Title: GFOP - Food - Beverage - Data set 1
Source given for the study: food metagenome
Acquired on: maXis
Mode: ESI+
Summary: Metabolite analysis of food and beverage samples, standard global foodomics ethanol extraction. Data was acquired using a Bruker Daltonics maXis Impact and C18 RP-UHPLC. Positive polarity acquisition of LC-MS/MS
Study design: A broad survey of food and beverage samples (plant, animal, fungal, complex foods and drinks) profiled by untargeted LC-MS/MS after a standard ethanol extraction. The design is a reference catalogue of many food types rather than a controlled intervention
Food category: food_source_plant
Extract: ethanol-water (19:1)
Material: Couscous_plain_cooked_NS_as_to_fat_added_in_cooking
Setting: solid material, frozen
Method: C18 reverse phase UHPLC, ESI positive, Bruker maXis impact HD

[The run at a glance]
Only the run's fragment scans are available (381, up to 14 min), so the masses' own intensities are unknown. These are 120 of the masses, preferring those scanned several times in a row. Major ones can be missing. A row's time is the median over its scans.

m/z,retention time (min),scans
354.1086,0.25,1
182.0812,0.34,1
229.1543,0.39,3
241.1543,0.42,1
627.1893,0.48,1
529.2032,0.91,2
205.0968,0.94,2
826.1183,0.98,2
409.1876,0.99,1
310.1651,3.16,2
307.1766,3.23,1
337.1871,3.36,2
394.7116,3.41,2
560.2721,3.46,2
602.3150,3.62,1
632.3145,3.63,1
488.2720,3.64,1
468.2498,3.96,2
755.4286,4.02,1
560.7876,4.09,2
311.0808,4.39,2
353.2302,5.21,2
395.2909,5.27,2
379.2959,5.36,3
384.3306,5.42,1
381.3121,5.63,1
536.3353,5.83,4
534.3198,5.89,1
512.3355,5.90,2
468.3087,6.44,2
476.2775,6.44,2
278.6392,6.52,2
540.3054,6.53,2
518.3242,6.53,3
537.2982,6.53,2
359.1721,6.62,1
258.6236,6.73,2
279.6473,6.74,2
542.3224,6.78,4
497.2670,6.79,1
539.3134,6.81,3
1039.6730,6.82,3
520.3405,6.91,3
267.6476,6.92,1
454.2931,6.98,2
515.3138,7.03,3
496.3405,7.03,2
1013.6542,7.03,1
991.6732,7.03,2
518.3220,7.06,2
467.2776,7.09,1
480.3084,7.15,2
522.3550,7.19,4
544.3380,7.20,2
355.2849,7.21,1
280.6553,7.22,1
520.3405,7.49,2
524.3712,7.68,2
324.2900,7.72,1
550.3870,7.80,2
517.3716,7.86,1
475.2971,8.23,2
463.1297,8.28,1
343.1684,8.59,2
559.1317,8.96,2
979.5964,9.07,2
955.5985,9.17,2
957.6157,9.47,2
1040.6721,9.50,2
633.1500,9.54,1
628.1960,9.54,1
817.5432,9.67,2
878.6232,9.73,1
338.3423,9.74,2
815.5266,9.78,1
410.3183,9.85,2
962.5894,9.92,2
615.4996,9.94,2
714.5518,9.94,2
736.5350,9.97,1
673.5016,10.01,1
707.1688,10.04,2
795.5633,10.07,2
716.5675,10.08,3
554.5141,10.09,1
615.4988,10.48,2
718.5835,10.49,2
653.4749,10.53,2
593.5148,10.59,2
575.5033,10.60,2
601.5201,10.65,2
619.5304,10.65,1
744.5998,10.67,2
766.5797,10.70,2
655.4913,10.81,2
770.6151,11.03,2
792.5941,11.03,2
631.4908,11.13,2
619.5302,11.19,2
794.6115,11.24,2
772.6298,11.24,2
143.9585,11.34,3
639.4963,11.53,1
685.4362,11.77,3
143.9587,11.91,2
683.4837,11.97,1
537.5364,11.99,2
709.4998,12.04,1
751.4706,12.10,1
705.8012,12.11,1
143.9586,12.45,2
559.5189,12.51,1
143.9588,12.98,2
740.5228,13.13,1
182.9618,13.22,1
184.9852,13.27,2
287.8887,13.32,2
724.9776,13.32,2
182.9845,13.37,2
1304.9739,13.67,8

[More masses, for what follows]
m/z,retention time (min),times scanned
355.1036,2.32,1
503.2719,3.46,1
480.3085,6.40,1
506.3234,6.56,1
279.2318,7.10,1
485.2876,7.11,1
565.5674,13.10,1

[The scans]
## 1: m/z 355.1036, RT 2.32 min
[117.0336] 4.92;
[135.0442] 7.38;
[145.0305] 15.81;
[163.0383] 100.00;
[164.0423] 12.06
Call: Level 2: Chlorogenic Acid | C16H18O9 | [M+H]+ | c1(O)cc(C=CC(=O)OC2CC(O)(C(=O)O)CC(O)C2O)ccc1O Ambiguous: Cryptochlorogenic acid (O=C(C=Cc1ccc(O)c(O)c1)OC1C(O)CC(O)(C(=O)O)CC1O) fits too. Class: Organic oxygen compounds / Organooxygen compounds.
Peak formulas, by exact mass:
117.0336 C8H5O+
135.0442 C8H7O2+
163.0383 C9H7O3+ loss of C7H12O6

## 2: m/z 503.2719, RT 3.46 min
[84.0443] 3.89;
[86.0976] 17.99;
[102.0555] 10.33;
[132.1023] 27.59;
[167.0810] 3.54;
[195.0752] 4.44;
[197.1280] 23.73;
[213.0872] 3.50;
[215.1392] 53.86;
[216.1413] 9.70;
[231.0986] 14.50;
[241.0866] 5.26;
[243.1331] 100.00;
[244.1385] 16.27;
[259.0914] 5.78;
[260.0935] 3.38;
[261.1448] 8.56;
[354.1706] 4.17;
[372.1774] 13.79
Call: Tentatively CC(C)CC(N)C(=O)NC(CCC(=O)O)C(=O)NC(CCC(=O)O)C(=O)NC(CC(C)C)C(=O)O or a related isomer (C22H38N4O9, [M+H]+). Likely class: Polypeptides.
Peak formulas, by exact mass:
102.0555 C4H8NO2+
132.1023 C6H14NO2+
197.1280 C10H17N2O2+
215.1392 C10H19N2O3+
241.0866 C15H13O3+
243.1331 C11H19N2O4+
259.0914 C10H15N2O6+
261.1448 C11H21N2O5+
354.1706 C21H24NO4+
372.1774 C16H26N3O7+ loss of C6H13NO2
Candidates for C22H38N4O9 [M+H]+, with the chance of each:
CC(C)CC(N)C(=O)NC(CCC(=O)O)C(=O)NC(CCC(=O)O)C(=O)NC(CC(C)C)C(=O)O 0.34
something else 0.66

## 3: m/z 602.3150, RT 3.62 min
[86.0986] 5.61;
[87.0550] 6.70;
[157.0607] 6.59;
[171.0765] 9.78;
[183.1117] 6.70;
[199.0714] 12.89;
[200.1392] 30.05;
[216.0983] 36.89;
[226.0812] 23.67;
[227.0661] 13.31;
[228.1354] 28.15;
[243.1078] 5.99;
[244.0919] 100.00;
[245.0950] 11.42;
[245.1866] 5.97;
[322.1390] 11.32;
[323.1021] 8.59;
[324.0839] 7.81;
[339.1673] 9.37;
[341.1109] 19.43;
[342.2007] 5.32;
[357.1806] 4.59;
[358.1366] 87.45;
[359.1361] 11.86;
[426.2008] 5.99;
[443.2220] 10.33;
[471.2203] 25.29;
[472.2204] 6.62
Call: Tentatively CC(C)CC(NC(=O)C(CC(C)C)NC(=O)C(CC(N)=O)NC(=O)C(CCC(=O)O)NC(=O)C(N)CC(N)=O)C(=O)O or a related isomer (C25H43N7O10, [M+H]+).
Peak formulas, by exact mass:
87.0550 C3H7N2O+
157.0607 C6H9N2O3+
171.0765 C7H11N2O3+
199.0714 C8H11N2O4+
200.1392 C9H18N3O2+
227.0661 C9H11N2O5+
244.0919 C9H14N3O5+
245.1866 C12H25N2O3+
322.1390 C15H20N3O5+
323.1021 C18H15N2O4+
324.0839 C14H10N7O3+
341.1109 C15H19NO8+•
358.1366 C13H20N5O7+
426.2008 C23H28N3O5+
471.2203 C19H31N6O8+ loss of C6H13NO2
472.2204 C23H30N5O6+
Candidates for C25H43N7O10 [M+H]+, with the chance of each:
CC(C)CC(NC(=O)C(CC(C)C)NC(=O)C(CC(N)=O)NC(=O)C(CCC(=O)O)NC(=O)C(N)CC(N)=O)C(=O)O 0.18
CCC(C)C(NC(=O)C(CC(N)=O)NC(=O)C(CCC(=O)O)NC(=O)C(N)CC(N)=O)C(=O)NC(CC(C)C)C(=O)O (in silico) 0.03
something else 0.79

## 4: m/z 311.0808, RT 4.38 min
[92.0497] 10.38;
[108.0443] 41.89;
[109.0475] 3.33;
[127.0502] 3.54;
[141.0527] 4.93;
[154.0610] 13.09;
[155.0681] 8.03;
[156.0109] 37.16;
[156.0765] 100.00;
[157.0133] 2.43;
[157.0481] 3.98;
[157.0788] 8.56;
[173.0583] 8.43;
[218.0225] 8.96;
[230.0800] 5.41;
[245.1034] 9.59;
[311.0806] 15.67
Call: Likely Sulfadimethoxine, COc1cc(NS(=O)(=O)c2ccc(N)cc2)nc(OC)n1 (C12H14N4O4S, [M+H]+). Likely class: Benzene and substituted derivatives.
Peak formulas, by exact mass:
92.0497 C6H6N+
108.0443 C6H6NO+
154.0610 C6H8N3O2+ loss of C6H7NO2S
156.0109 C6H6NO2S+ loss of C6H9N3O2
156.0765 C6H10N3O2+ loss of C6H5NO2S
218.0225 C6H8N3O4S+ loss of C6H7N
245.1034 C12H13N4O2+ loss of H2O2S
311.0806 C12H15N4O4S+ (precursor)
Candidates for C12H14N4O4S [M+H]+, with the chance of each:
Sulfadimethoxine, COc1cc(NS(=O)(=O)c2ccc(N)cc2)nc(OC)n1 0.79
sulphamoprine, COc1cc(OC)nc(NS(=O)(=O)c2ccc(N)cc2)n1 0.09
Sulfadoxine, COc1ncnc(NS(=O)(=O)c2ccc(N)cc2)c1OC 0.05
something else 0.07

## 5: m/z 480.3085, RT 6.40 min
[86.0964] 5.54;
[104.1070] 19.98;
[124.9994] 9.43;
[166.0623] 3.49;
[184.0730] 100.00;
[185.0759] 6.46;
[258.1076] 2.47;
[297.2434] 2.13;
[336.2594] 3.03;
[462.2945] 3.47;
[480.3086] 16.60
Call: LPC 15:1, C23H46NO7P, [M+H]+; lysophosphatidylcholine by its class-specific fragments.
Peak formulas, by exact mass:
86.0964 C5H12N+
104.1070 C5H14NO+
124.9994 C2H6O4P+
184.0730 C5H15NO4P+
480.3086 C23H47NO7P+ (precursor)

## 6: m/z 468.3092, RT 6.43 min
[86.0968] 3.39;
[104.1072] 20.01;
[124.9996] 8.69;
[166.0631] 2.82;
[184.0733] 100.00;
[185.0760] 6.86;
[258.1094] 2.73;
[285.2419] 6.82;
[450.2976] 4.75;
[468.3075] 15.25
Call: Level 3: LPC 14:0 | C22H46NO7P | [M+H]+.
Peak formulas, by exact mass:
104.1072 C5H14NO+
124.9996 C2H6O4P+
184.0733 C5H15NO4P+
285.2419 C17H33O3+ loss of C5H14NO4P
450.2976 C22H45NO6P+ loss of H2O
468.3075 C22H47NO7P+ (precursor)

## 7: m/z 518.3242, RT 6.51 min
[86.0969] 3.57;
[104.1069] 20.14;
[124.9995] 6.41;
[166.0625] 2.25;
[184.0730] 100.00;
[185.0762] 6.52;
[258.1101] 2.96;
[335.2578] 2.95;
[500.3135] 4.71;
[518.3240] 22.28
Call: [M+H]+ of LPC 18:3, C26H48NO7P (rule-based lipid annotation).
Peak formulas, by exact mass:
104.1069 C5H14NO+
124.9995 C2H6O4P+
184.0730 C5H15NO4P+
500.3135 C26H47NO6P+ loss of H2O
518.3240 C26H49NO7P+ (precursor)

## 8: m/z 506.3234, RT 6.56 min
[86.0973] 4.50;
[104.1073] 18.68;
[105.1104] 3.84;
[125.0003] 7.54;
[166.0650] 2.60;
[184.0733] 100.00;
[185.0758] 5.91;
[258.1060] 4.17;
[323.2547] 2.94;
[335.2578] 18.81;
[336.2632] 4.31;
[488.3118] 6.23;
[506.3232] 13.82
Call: lysophosphatidylcholine; LPC 17:2; C25H48NO7P; [M+H]+.
Peak formulas, by exact mass:
86.0973 C5H12N+
104.1073 C5H14NO+
125.0003 C2H6O4P+
184.0733 C5H15NO4P+
335.2578 C21H35O3+
488.3118 C25H47NO6P+ loss of H2O
506.3232 C25H49NO7P+ (precursor)

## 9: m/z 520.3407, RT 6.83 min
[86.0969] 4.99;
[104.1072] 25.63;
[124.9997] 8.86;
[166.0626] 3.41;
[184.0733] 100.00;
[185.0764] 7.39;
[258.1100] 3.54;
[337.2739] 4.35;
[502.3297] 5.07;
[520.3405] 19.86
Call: [M+H]+ of LPC 18:2, C26H50NO7P (rule-based lipid annotation).
Peak formulas, by exact mass:
86.0969 C5H12N+
104.1072 C5H14NO+
124.9997 C2H6O4P+
184.0733 C5H15NO4P+
337.2739 C21H37O3+ loss of C5H14NO4P
502.3297 C26H49NO6P+ loss of H2O
520.3405 C26H51NO7P+ (precursor)

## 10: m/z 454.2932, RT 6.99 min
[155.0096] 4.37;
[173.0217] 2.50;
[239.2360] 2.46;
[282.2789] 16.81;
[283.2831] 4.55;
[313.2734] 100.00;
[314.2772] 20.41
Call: Fragments are those of a lysophosphatidylethanolamine. Mass fits LPE 16:0, C21H44NO7P, as [M+H]+.
Peak formulas, by exact mass:
155.0096 C3H8O5P+
282.2789 C18H36NO+ loss of C3H9O6P
313.2734 C19H37O3+ loss of C2H8NO4P

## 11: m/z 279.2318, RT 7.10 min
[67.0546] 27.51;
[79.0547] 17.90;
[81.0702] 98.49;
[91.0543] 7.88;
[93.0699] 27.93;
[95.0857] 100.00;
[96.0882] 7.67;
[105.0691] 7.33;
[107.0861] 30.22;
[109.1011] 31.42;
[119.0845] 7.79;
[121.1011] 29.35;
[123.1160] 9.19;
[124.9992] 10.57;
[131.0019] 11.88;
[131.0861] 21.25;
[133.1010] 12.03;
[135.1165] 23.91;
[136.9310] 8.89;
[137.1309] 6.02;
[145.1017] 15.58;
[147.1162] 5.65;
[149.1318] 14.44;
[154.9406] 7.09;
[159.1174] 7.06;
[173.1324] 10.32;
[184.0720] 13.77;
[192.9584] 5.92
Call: Likely the lipid FA 18:3 (C18H30O2, [M+H]+).
Peak formulas, by exact mass:
67.0546 C5H7+
79.0547 C6H7+
81.0702 C6H9+ loss of C12H22O2
91.0543 C7H7+ loss of C11H24O2
93.0699 C7H9+ loss of C11H22O2
95.0857 C7H11+ loss of C11H20O2
105.0691 C8H9+ loss of C10H22O2
107.0861 C8H11+ loss of C10H20O2
109.1011 C8H13+ loss of C10H18O2
119.0845 C9H11+ loss of C9H20O2
121.1011 C9H13+ loss of C9H18O2
123.1160 C9H15+ loss of C9H16O2
131.0861 C10H11+
133.1010 C10H13+ loss of C8H18O2
135.1165 C10H15+ loss of C8H16O2
145.1017 C11H13+
147.1162 C11H15+ loss of C7H16O2
149.1318 C11H17+ loss of C7H14O2

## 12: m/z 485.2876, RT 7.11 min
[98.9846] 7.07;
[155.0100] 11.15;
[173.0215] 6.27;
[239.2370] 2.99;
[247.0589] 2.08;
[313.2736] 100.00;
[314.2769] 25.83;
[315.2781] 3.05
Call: LPG 16:0, C22H45O9P, [M+H]+ (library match). Compound class: lysophosphatidylglycerol.
Peak formulas, by exact mass:
155.0100 C3H8O5P+
173.0215 C3H10O6P+
239.2370 C16H31O+
313.2736 C19H37O3+ loss of C3H9O6P

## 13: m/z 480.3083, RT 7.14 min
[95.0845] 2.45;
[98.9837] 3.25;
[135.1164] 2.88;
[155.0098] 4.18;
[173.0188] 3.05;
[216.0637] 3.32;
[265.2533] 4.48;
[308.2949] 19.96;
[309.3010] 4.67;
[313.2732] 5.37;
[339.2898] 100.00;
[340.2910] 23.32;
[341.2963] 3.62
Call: lysophosphatidylethanolamine; LPE 18:1; C23H46NO7P; [M+H]+. The chain is known only by its carbons and double bonds.
Peak formulas, by exact mass:
155.0098 C3H8O5P+
265.2533 C18H33O+
308.2949 C20H38NO+ loss of C3H9O6P
313.2732 C19H37O3+ loss of C4H10NO4P
339.2898 C21H39O3+ loss of C2H8NO4P

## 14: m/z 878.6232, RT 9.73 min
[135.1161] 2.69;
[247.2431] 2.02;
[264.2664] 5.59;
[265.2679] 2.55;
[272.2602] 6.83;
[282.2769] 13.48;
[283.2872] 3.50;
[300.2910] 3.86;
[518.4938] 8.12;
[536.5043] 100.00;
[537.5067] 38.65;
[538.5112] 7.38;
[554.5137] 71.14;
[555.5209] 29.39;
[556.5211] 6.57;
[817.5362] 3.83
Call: A weak lead: Hex2Cer 34:1;O3, C46H87NO14, [M+H]+.
Peak formulas, by exact mass:
518.4938 C34H64NO2+
536.5043 C34H66NO3+
554.5137 C34H68NO4+

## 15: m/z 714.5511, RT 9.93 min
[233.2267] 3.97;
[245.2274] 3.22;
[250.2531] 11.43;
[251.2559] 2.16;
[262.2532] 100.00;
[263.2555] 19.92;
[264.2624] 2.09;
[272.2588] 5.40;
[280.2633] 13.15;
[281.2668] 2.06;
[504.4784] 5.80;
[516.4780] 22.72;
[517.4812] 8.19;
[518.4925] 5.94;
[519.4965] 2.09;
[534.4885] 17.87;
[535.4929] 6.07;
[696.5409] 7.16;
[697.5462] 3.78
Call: A weak lead: HexCer 34:2;O3, C40H75NO9, [M+H]+.
Peak formulas, by exact mass:
250.2531 C17H32N+
262.2532 C18H32N+
272.2588 C16H34NO2+
280.2633 C18H34NO+
504.4784 C33H62NO2+
516.4780 C34H62NO2+ loss of C6H14O7
518.4925 C34H64NO2+ loss of C6H12O7
534.4885 C34H64NO3+ loss of C6H12O6
696.5409 C40H74NO8+ loss of H2O

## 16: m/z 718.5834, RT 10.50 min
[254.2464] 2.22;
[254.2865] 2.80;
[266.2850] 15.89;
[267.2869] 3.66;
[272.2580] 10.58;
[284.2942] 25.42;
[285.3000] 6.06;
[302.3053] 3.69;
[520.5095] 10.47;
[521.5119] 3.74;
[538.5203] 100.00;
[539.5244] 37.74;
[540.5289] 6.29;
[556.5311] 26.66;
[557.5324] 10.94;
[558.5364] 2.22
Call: Likely the lipid HexCer 34:0;O3 (C40H79NO9, [M+H]+).
Peak formulas, by exact mass:
266.2850 C18H36N+
272.2580 C16H34NO2+
284.2942 C18H38NO+
520.5095 C34H66NO2+ loss of C6H14O7
538.5203 C34H68NO3+ loss of C6H12O6
556.5311 C34H70NO4+ loss of C6H10O5

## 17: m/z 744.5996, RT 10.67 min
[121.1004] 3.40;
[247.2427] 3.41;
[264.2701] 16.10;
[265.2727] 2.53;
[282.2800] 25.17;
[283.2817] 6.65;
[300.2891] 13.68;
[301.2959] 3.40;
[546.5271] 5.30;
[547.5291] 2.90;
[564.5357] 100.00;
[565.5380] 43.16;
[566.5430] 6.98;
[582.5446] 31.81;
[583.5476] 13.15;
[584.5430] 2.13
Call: Lipid HexCer 36:1;O3 (C42H81NO9, [M+H]+); chains and positions are not fixed.
Peak formulas, by exact mass:
282.2800 C18H36NO+
300.2891 C18H38NO2+
564.5357 C36H70NO3+ loss of C6H12O6
582.5446 C36H72NO4+ loss of C6H10O5

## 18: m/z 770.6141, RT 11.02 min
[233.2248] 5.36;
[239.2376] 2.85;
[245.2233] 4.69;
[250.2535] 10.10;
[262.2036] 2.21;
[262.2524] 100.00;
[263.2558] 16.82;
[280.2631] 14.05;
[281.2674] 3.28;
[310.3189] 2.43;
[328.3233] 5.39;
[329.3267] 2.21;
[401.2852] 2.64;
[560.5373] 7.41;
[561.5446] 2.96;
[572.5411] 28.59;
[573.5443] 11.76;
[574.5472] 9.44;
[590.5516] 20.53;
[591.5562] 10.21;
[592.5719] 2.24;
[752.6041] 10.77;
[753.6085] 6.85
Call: Lipid HexCer 38:2;O3 (C44H83NO9, [M+H]+); chains and positions are not fixed.
Peak formulas, by exact mass:
250.2535 C17H32N+
262.2524 C18H32N+
280.2631 C18H34NO+
572.5411 C38H70NO2+ loss of C6H14O7
590.5516 C38H72NO3+ loss of C6H12O6
752.6041 C44H82NO8+ loss of H2O

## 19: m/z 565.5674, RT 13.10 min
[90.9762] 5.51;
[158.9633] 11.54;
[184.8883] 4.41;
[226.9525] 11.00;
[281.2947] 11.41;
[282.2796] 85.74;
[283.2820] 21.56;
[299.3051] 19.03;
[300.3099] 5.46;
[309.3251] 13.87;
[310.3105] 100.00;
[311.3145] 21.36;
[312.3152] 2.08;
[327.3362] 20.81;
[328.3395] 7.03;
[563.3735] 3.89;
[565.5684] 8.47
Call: Tentatively N-[2-(hexadecanoylamino)ethyl]octadecanamide, CCCCCCCCCCCCCCCCCC(=O)NCCNC(=O)CCCCCCCCCCCCCCC or a related isomer (C36H72N2O2, [M+H]+). Likely class: Fatty Acyls.
Peak formulas, by exact mass:
281.2947 C18H37N2+
282.2796 C18H36NO+
299.3051 C18H39N2O+
309.3251 C20H41N2+
310.3105 C20H40NO+
327.3362 C20H43N2O+
565.5684 C36H73N2O2+ (precursor)

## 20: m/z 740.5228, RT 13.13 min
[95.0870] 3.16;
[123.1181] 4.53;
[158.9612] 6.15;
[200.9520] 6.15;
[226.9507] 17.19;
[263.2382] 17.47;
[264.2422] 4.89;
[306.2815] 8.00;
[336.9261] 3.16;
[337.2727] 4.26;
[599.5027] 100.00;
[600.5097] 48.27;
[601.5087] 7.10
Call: Level 3: PE 36:4 | C41H74NO8P | [M+H]+. Sum composition; the individual chains are not resolved.
Peak formulas, by exact mass:
337.2727 C21H37O3+
599.5027 C39H67O4+ loss of C2H8NO4P
600.5097 C35H71NO4P+ loss of C6H4O4

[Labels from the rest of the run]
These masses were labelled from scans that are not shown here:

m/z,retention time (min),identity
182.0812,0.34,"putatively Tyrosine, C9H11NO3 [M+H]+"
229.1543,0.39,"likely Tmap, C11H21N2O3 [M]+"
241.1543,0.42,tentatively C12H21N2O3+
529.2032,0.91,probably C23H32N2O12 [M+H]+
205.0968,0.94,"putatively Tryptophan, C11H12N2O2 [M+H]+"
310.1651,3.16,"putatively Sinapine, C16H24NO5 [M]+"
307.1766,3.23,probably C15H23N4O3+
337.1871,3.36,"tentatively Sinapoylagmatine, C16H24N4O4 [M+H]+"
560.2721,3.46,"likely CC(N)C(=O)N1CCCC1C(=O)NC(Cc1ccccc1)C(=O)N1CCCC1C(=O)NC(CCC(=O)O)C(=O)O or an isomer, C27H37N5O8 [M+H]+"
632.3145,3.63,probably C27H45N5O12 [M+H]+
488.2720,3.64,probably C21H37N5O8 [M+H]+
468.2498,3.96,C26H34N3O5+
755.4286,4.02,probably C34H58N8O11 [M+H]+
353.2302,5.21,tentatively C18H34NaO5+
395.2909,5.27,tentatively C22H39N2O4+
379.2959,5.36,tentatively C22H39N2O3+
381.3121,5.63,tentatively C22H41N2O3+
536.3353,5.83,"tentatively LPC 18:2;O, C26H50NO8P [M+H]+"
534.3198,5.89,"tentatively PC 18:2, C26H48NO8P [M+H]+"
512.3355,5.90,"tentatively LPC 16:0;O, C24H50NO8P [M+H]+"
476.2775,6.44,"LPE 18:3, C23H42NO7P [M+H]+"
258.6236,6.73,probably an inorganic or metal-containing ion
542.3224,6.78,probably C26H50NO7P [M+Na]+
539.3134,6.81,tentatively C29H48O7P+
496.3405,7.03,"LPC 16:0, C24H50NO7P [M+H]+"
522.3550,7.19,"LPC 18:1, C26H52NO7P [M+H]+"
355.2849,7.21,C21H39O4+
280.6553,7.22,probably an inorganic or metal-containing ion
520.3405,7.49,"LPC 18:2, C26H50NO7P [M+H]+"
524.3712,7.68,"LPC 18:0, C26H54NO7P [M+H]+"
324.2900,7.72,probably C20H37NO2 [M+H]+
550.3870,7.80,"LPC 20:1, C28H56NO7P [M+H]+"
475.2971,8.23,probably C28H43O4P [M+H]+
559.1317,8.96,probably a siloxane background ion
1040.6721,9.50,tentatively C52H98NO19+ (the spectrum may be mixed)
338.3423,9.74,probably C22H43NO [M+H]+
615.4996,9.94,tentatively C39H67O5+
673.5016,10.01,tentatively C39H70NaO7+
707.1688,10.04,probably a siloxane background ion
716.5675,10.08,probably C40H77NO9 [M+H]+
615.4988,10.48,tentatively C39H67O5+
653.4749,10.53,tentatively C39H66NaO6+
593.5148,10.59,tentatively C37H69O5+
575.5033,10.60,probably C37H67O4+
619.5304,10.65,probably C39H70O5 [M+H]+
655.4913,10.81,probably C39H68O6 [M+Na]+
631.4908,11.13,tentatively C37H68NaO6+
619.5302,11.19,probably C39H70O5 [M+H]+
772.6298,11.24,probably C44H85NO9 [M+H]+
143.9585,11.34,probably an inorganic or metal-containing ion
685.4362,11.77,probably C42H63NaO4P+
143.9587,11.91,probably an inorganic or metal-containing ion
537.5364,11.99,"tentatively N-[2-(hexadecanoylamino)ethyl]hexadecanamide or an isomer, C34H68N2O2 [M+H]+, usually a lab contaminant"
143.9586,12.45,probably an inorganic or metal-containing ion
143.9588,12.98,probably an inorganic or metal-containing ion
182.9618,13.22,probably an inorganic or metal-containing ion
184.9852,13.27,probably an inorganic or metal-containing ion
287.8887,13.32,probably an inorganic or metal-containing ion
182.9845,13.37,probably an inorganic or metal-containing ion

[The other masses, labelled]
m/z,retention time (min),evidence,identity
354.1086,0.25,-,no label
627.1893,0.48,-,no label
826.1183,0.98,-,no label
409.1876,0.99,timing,probably [2M+H]+ of the molecule that gives 205.0968 (putatively Tryptophan)
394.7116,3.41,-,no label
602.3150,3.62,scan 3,"tentatively CC(C)CC(NC(=O)C(CC(C)C)NC(=O)C(CC(N)=O)NC(=O)C(CCC(=O)O)NC(=O)C(N)CC(N)=O)C(=O)O or an isomer, C25H43N7O10 [M+H]+"
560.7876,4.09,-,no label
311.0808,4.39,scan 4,"likely Sulfadimethoxine, C12H14N4O4S [M+H]+, often an added standard"
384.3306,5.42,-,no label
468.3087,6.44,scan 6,"LPC 14:0, C22H46NO7P [M+H]+"
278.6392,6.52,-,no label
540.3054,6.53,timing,probably [M+Na]+ of the molecule that gives 518.3242 (LPC 18:3)
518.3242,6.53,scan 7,"LPC 18:3, C26H48NO7P [M+H]+"
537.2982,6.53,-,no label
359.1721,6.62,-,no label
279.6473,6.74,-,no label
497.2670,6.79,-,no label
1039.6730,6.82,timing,probably [2M+H]+ of the molecule that gives 542.3224 (C26H50NO7P)
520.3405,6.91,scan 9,"LPC 18:2, C26H50NO7P [M+H]+"
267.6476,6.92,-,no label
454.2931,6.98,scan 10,"LPE 16:0, C21H44NO7P [M+H]+"
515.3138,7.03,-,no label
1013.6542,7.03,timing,probably [2M+Na]+ of the molecule that gives 496.3405 (LPC 16:0)
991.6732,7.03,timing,probably [2M+H]+ of the molecule that gives 496.3405 (LPC 16:0)
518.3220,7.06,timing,probably [M+Na]+ of the molecule that gives 496.3405 (LPC 16:0)
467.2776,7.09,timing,probably [M+H-H2O]+ of the molecule that gives 485.2876 (putatively LPG 16:0)
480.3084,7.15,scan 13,"LPE 18:1, C23H46NO7P [M+H]+"
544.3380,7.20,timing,probably [M+Na]+ of the molecule that gives 522.3550 (LPC 18:1)
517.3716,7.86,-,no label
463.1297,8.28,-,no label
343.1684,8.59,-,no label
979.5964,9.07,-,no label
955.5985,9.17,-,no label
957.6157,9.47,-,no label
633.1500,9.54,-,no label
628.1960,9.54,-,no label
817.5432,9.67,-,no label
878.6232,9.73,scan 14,"tentatively Hex2Cer 34:1;O3, C46H87NO14 [M+H]+"
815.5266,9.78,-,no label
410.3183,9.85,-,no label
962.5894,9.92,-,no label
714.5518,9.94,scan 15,"tentatively HexCer 34:2;O3, C40H75NO9 [M+H]+"
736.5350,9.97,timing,probably [M+Na]+ of the molecule that gives 714.5518 (tentatively HexCer 34:2;O3)
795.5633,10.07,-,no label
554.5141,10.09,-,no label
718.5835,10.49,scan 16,"likely HexCer 34:0;O3, C40H79NO9 [M+H]+"
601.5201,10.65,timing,probably [M+H-H2O]+ of the molecule that gives 619.5304 (C39H70O5)
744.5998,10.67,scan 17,"HexCer 36:1;O3, C42H81NO9 [M+H]+"
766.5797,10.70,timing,probably [M+Na]+ of the molecule that gives 744.5998 (HexCer 36:1;O3)
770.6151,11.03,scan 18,"HexCer 38:2;O3, C44H83NO9 [M+H]+"
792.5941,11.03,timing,probably [M+Na]+ of the molecule that gives 770.6151 (HexCer 38:2;O3)
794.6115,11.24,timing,probably [M+Na]+ of the molecule that gives 772.6298 (C44H85NO9)
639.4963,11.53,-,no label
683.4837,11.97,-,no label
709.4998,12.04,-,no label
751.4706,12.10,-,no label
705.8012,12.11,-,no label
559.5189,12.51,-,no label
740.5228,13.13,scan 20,"PE 36:4, C41H74NO8P [M+H]+"
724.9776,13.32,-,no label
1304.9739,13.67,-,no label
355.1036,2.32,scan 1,"putatively Chlorogenic Acid or an isomer, C16H18O9 [M+H]+"
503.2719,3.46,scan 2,"tentatively CC(C)CC(N)C(=O)NC(CCC(=O)O)C(=O)NC(CCC(=O)O)C(=O)NC(CC(C)C)C(=O)O or an isomer, C22H38N4O9 [M+H]+"
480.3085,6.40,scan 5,"LPC 15:1, C23H46NO7P [M+H]+"
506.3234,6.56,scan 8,"LPC 17:2, C25H48NO7P [M+H]+"
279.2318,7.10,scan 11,"likely FA 18:3, C18H30O2 [M+H]+"
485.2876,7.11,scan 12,"putatively LPG 16:0, C22H45O9P [M+H]+"
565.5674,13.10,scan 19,"tentatively N-[2-(hexadecanoylamino)ethyl]octadecanamide or an isomer, C36H72N2O2 [M+H]+, usually a lab contaminant"

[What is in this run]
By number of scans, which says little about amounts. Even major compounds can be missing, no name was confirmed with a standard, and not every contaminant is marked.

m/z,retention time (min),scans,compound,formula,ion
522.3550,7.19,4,LPC 18:1,C26H52NO7P,[M+H]+
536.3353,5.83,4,tentatively LPC 18:2;O,C26H50NO8P,[M+H]+
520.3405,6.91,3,LPC 18:2,C26H50NO7P,[M+H]+
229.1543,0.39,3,likely Tmap,C11H21N2O3,[M]+
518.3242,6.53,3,LPC 18:3,C26H48NO7P,[M+H]+
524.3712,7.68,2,LPC 18:0,C26H54NO7P,[M+H]+
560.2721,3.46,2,likely CC(N)C(=O)N1CCCC1C(=O)NC(Cc1ccccc1)C(=O)N1CCCC1C(=O)NC(CCC(=O)O)C(=O)O or an isomer,C27H37N5O8,[M+H]+
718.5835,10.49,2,likely HexCer 34:0;O3,C40H79NO9,[M+H]+
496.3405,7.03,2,LPC 16:0,C24H50NO7P,[M+H]+
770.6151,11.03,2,HexCer 38:2;O3,C44H83NO9,[M+H]+
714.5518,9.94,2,tentatively HexCer 34:2;O3,C40H75NO9,[M+H]+
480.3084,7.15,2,LPE 18:1,C23H46NO7P,[M+H]+
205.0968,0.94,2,putatively Tryptophan,C11H12N2O2,[M+H]+
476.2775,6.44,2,LPE 18:3,C23H42NO7P,[M+H]+
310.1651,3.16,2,putatively Sinapine,C16H24NO5,[M]+
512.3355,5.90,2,tentatively LPC 16:0;O,C24H50NO8P,[M+H]+
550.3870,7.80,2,LPC 20:1,C28H56NO7P,[M+H]+
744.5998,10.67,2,HexCer 36:1;O3,C42H81NO9,[M+H]+
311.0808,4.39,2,"likely Sulfadimethoxine, often an added standard",C12H14N4O4S,[M+H]+
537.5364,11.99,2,"tentatively N-[2-(hexadecanoylamino)ethyl]hexadecanamide or an isomer, usually a lab contaminant",C34H68N2O2,[M+H]+
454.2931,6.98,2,LPE 16:0,C21H44NO7P,[M+H]+
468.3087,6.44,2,LPC 14:0,C22H46NO7P,[M+H]+
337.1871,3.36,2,tentatively Sinapoylagmatine,C16H24N4O4,[M+H]+
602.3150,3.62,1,tentatively CC(C)CC(NC(=O)C(CC(C)C)NC(=O)C(CC(N)=O)NC(=O)C(CCC(=O)O)NC(=O)C(N)CC(N)=O)C(=O)O or an isomer,C25H43N7O10,[M+H]+
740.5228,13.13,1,PE 36:4,C41H74NO8P,[M+H]+
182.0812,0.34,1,putatively Tyrosine,C9H11NO3,[M+H]+
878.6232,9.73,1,tentatively Hex2Cer 34:1;O3,C46H87NO14,[M+H]+
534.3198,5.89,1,tentatively PC 18:2,C26H48NO8P,[M+H]+
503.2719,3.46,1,tentatively CC(C)CC(N)C(=O)NC(CCC(=O)O)C(=O)NC(CCC(=O)O)C(=O)NC(CC(C)C)C(=O)O or an isomer,C22H38N4O9,[M+H]+
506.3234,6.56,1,LPC 17:2,C25H48NO7P,[M+H]+
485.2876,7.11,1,putatively LPG 16:0,C22H45O9P,[M+H]+
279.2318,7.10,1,likely FA 18:3,C18H30O2,[M+H]+
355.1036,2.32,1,putatively Chlorogenic Acid or an isomer,C16H18O9,[M+H]+
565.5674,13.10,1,"tentatively N-[2-(hexadecanoylamino)ethyl]octadecanamide or an isomer, usually a lab contaminant",C36H72N2O2,[M+H]+
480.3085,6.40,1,LPC 15:1,C23H46NO7P,[M+H]+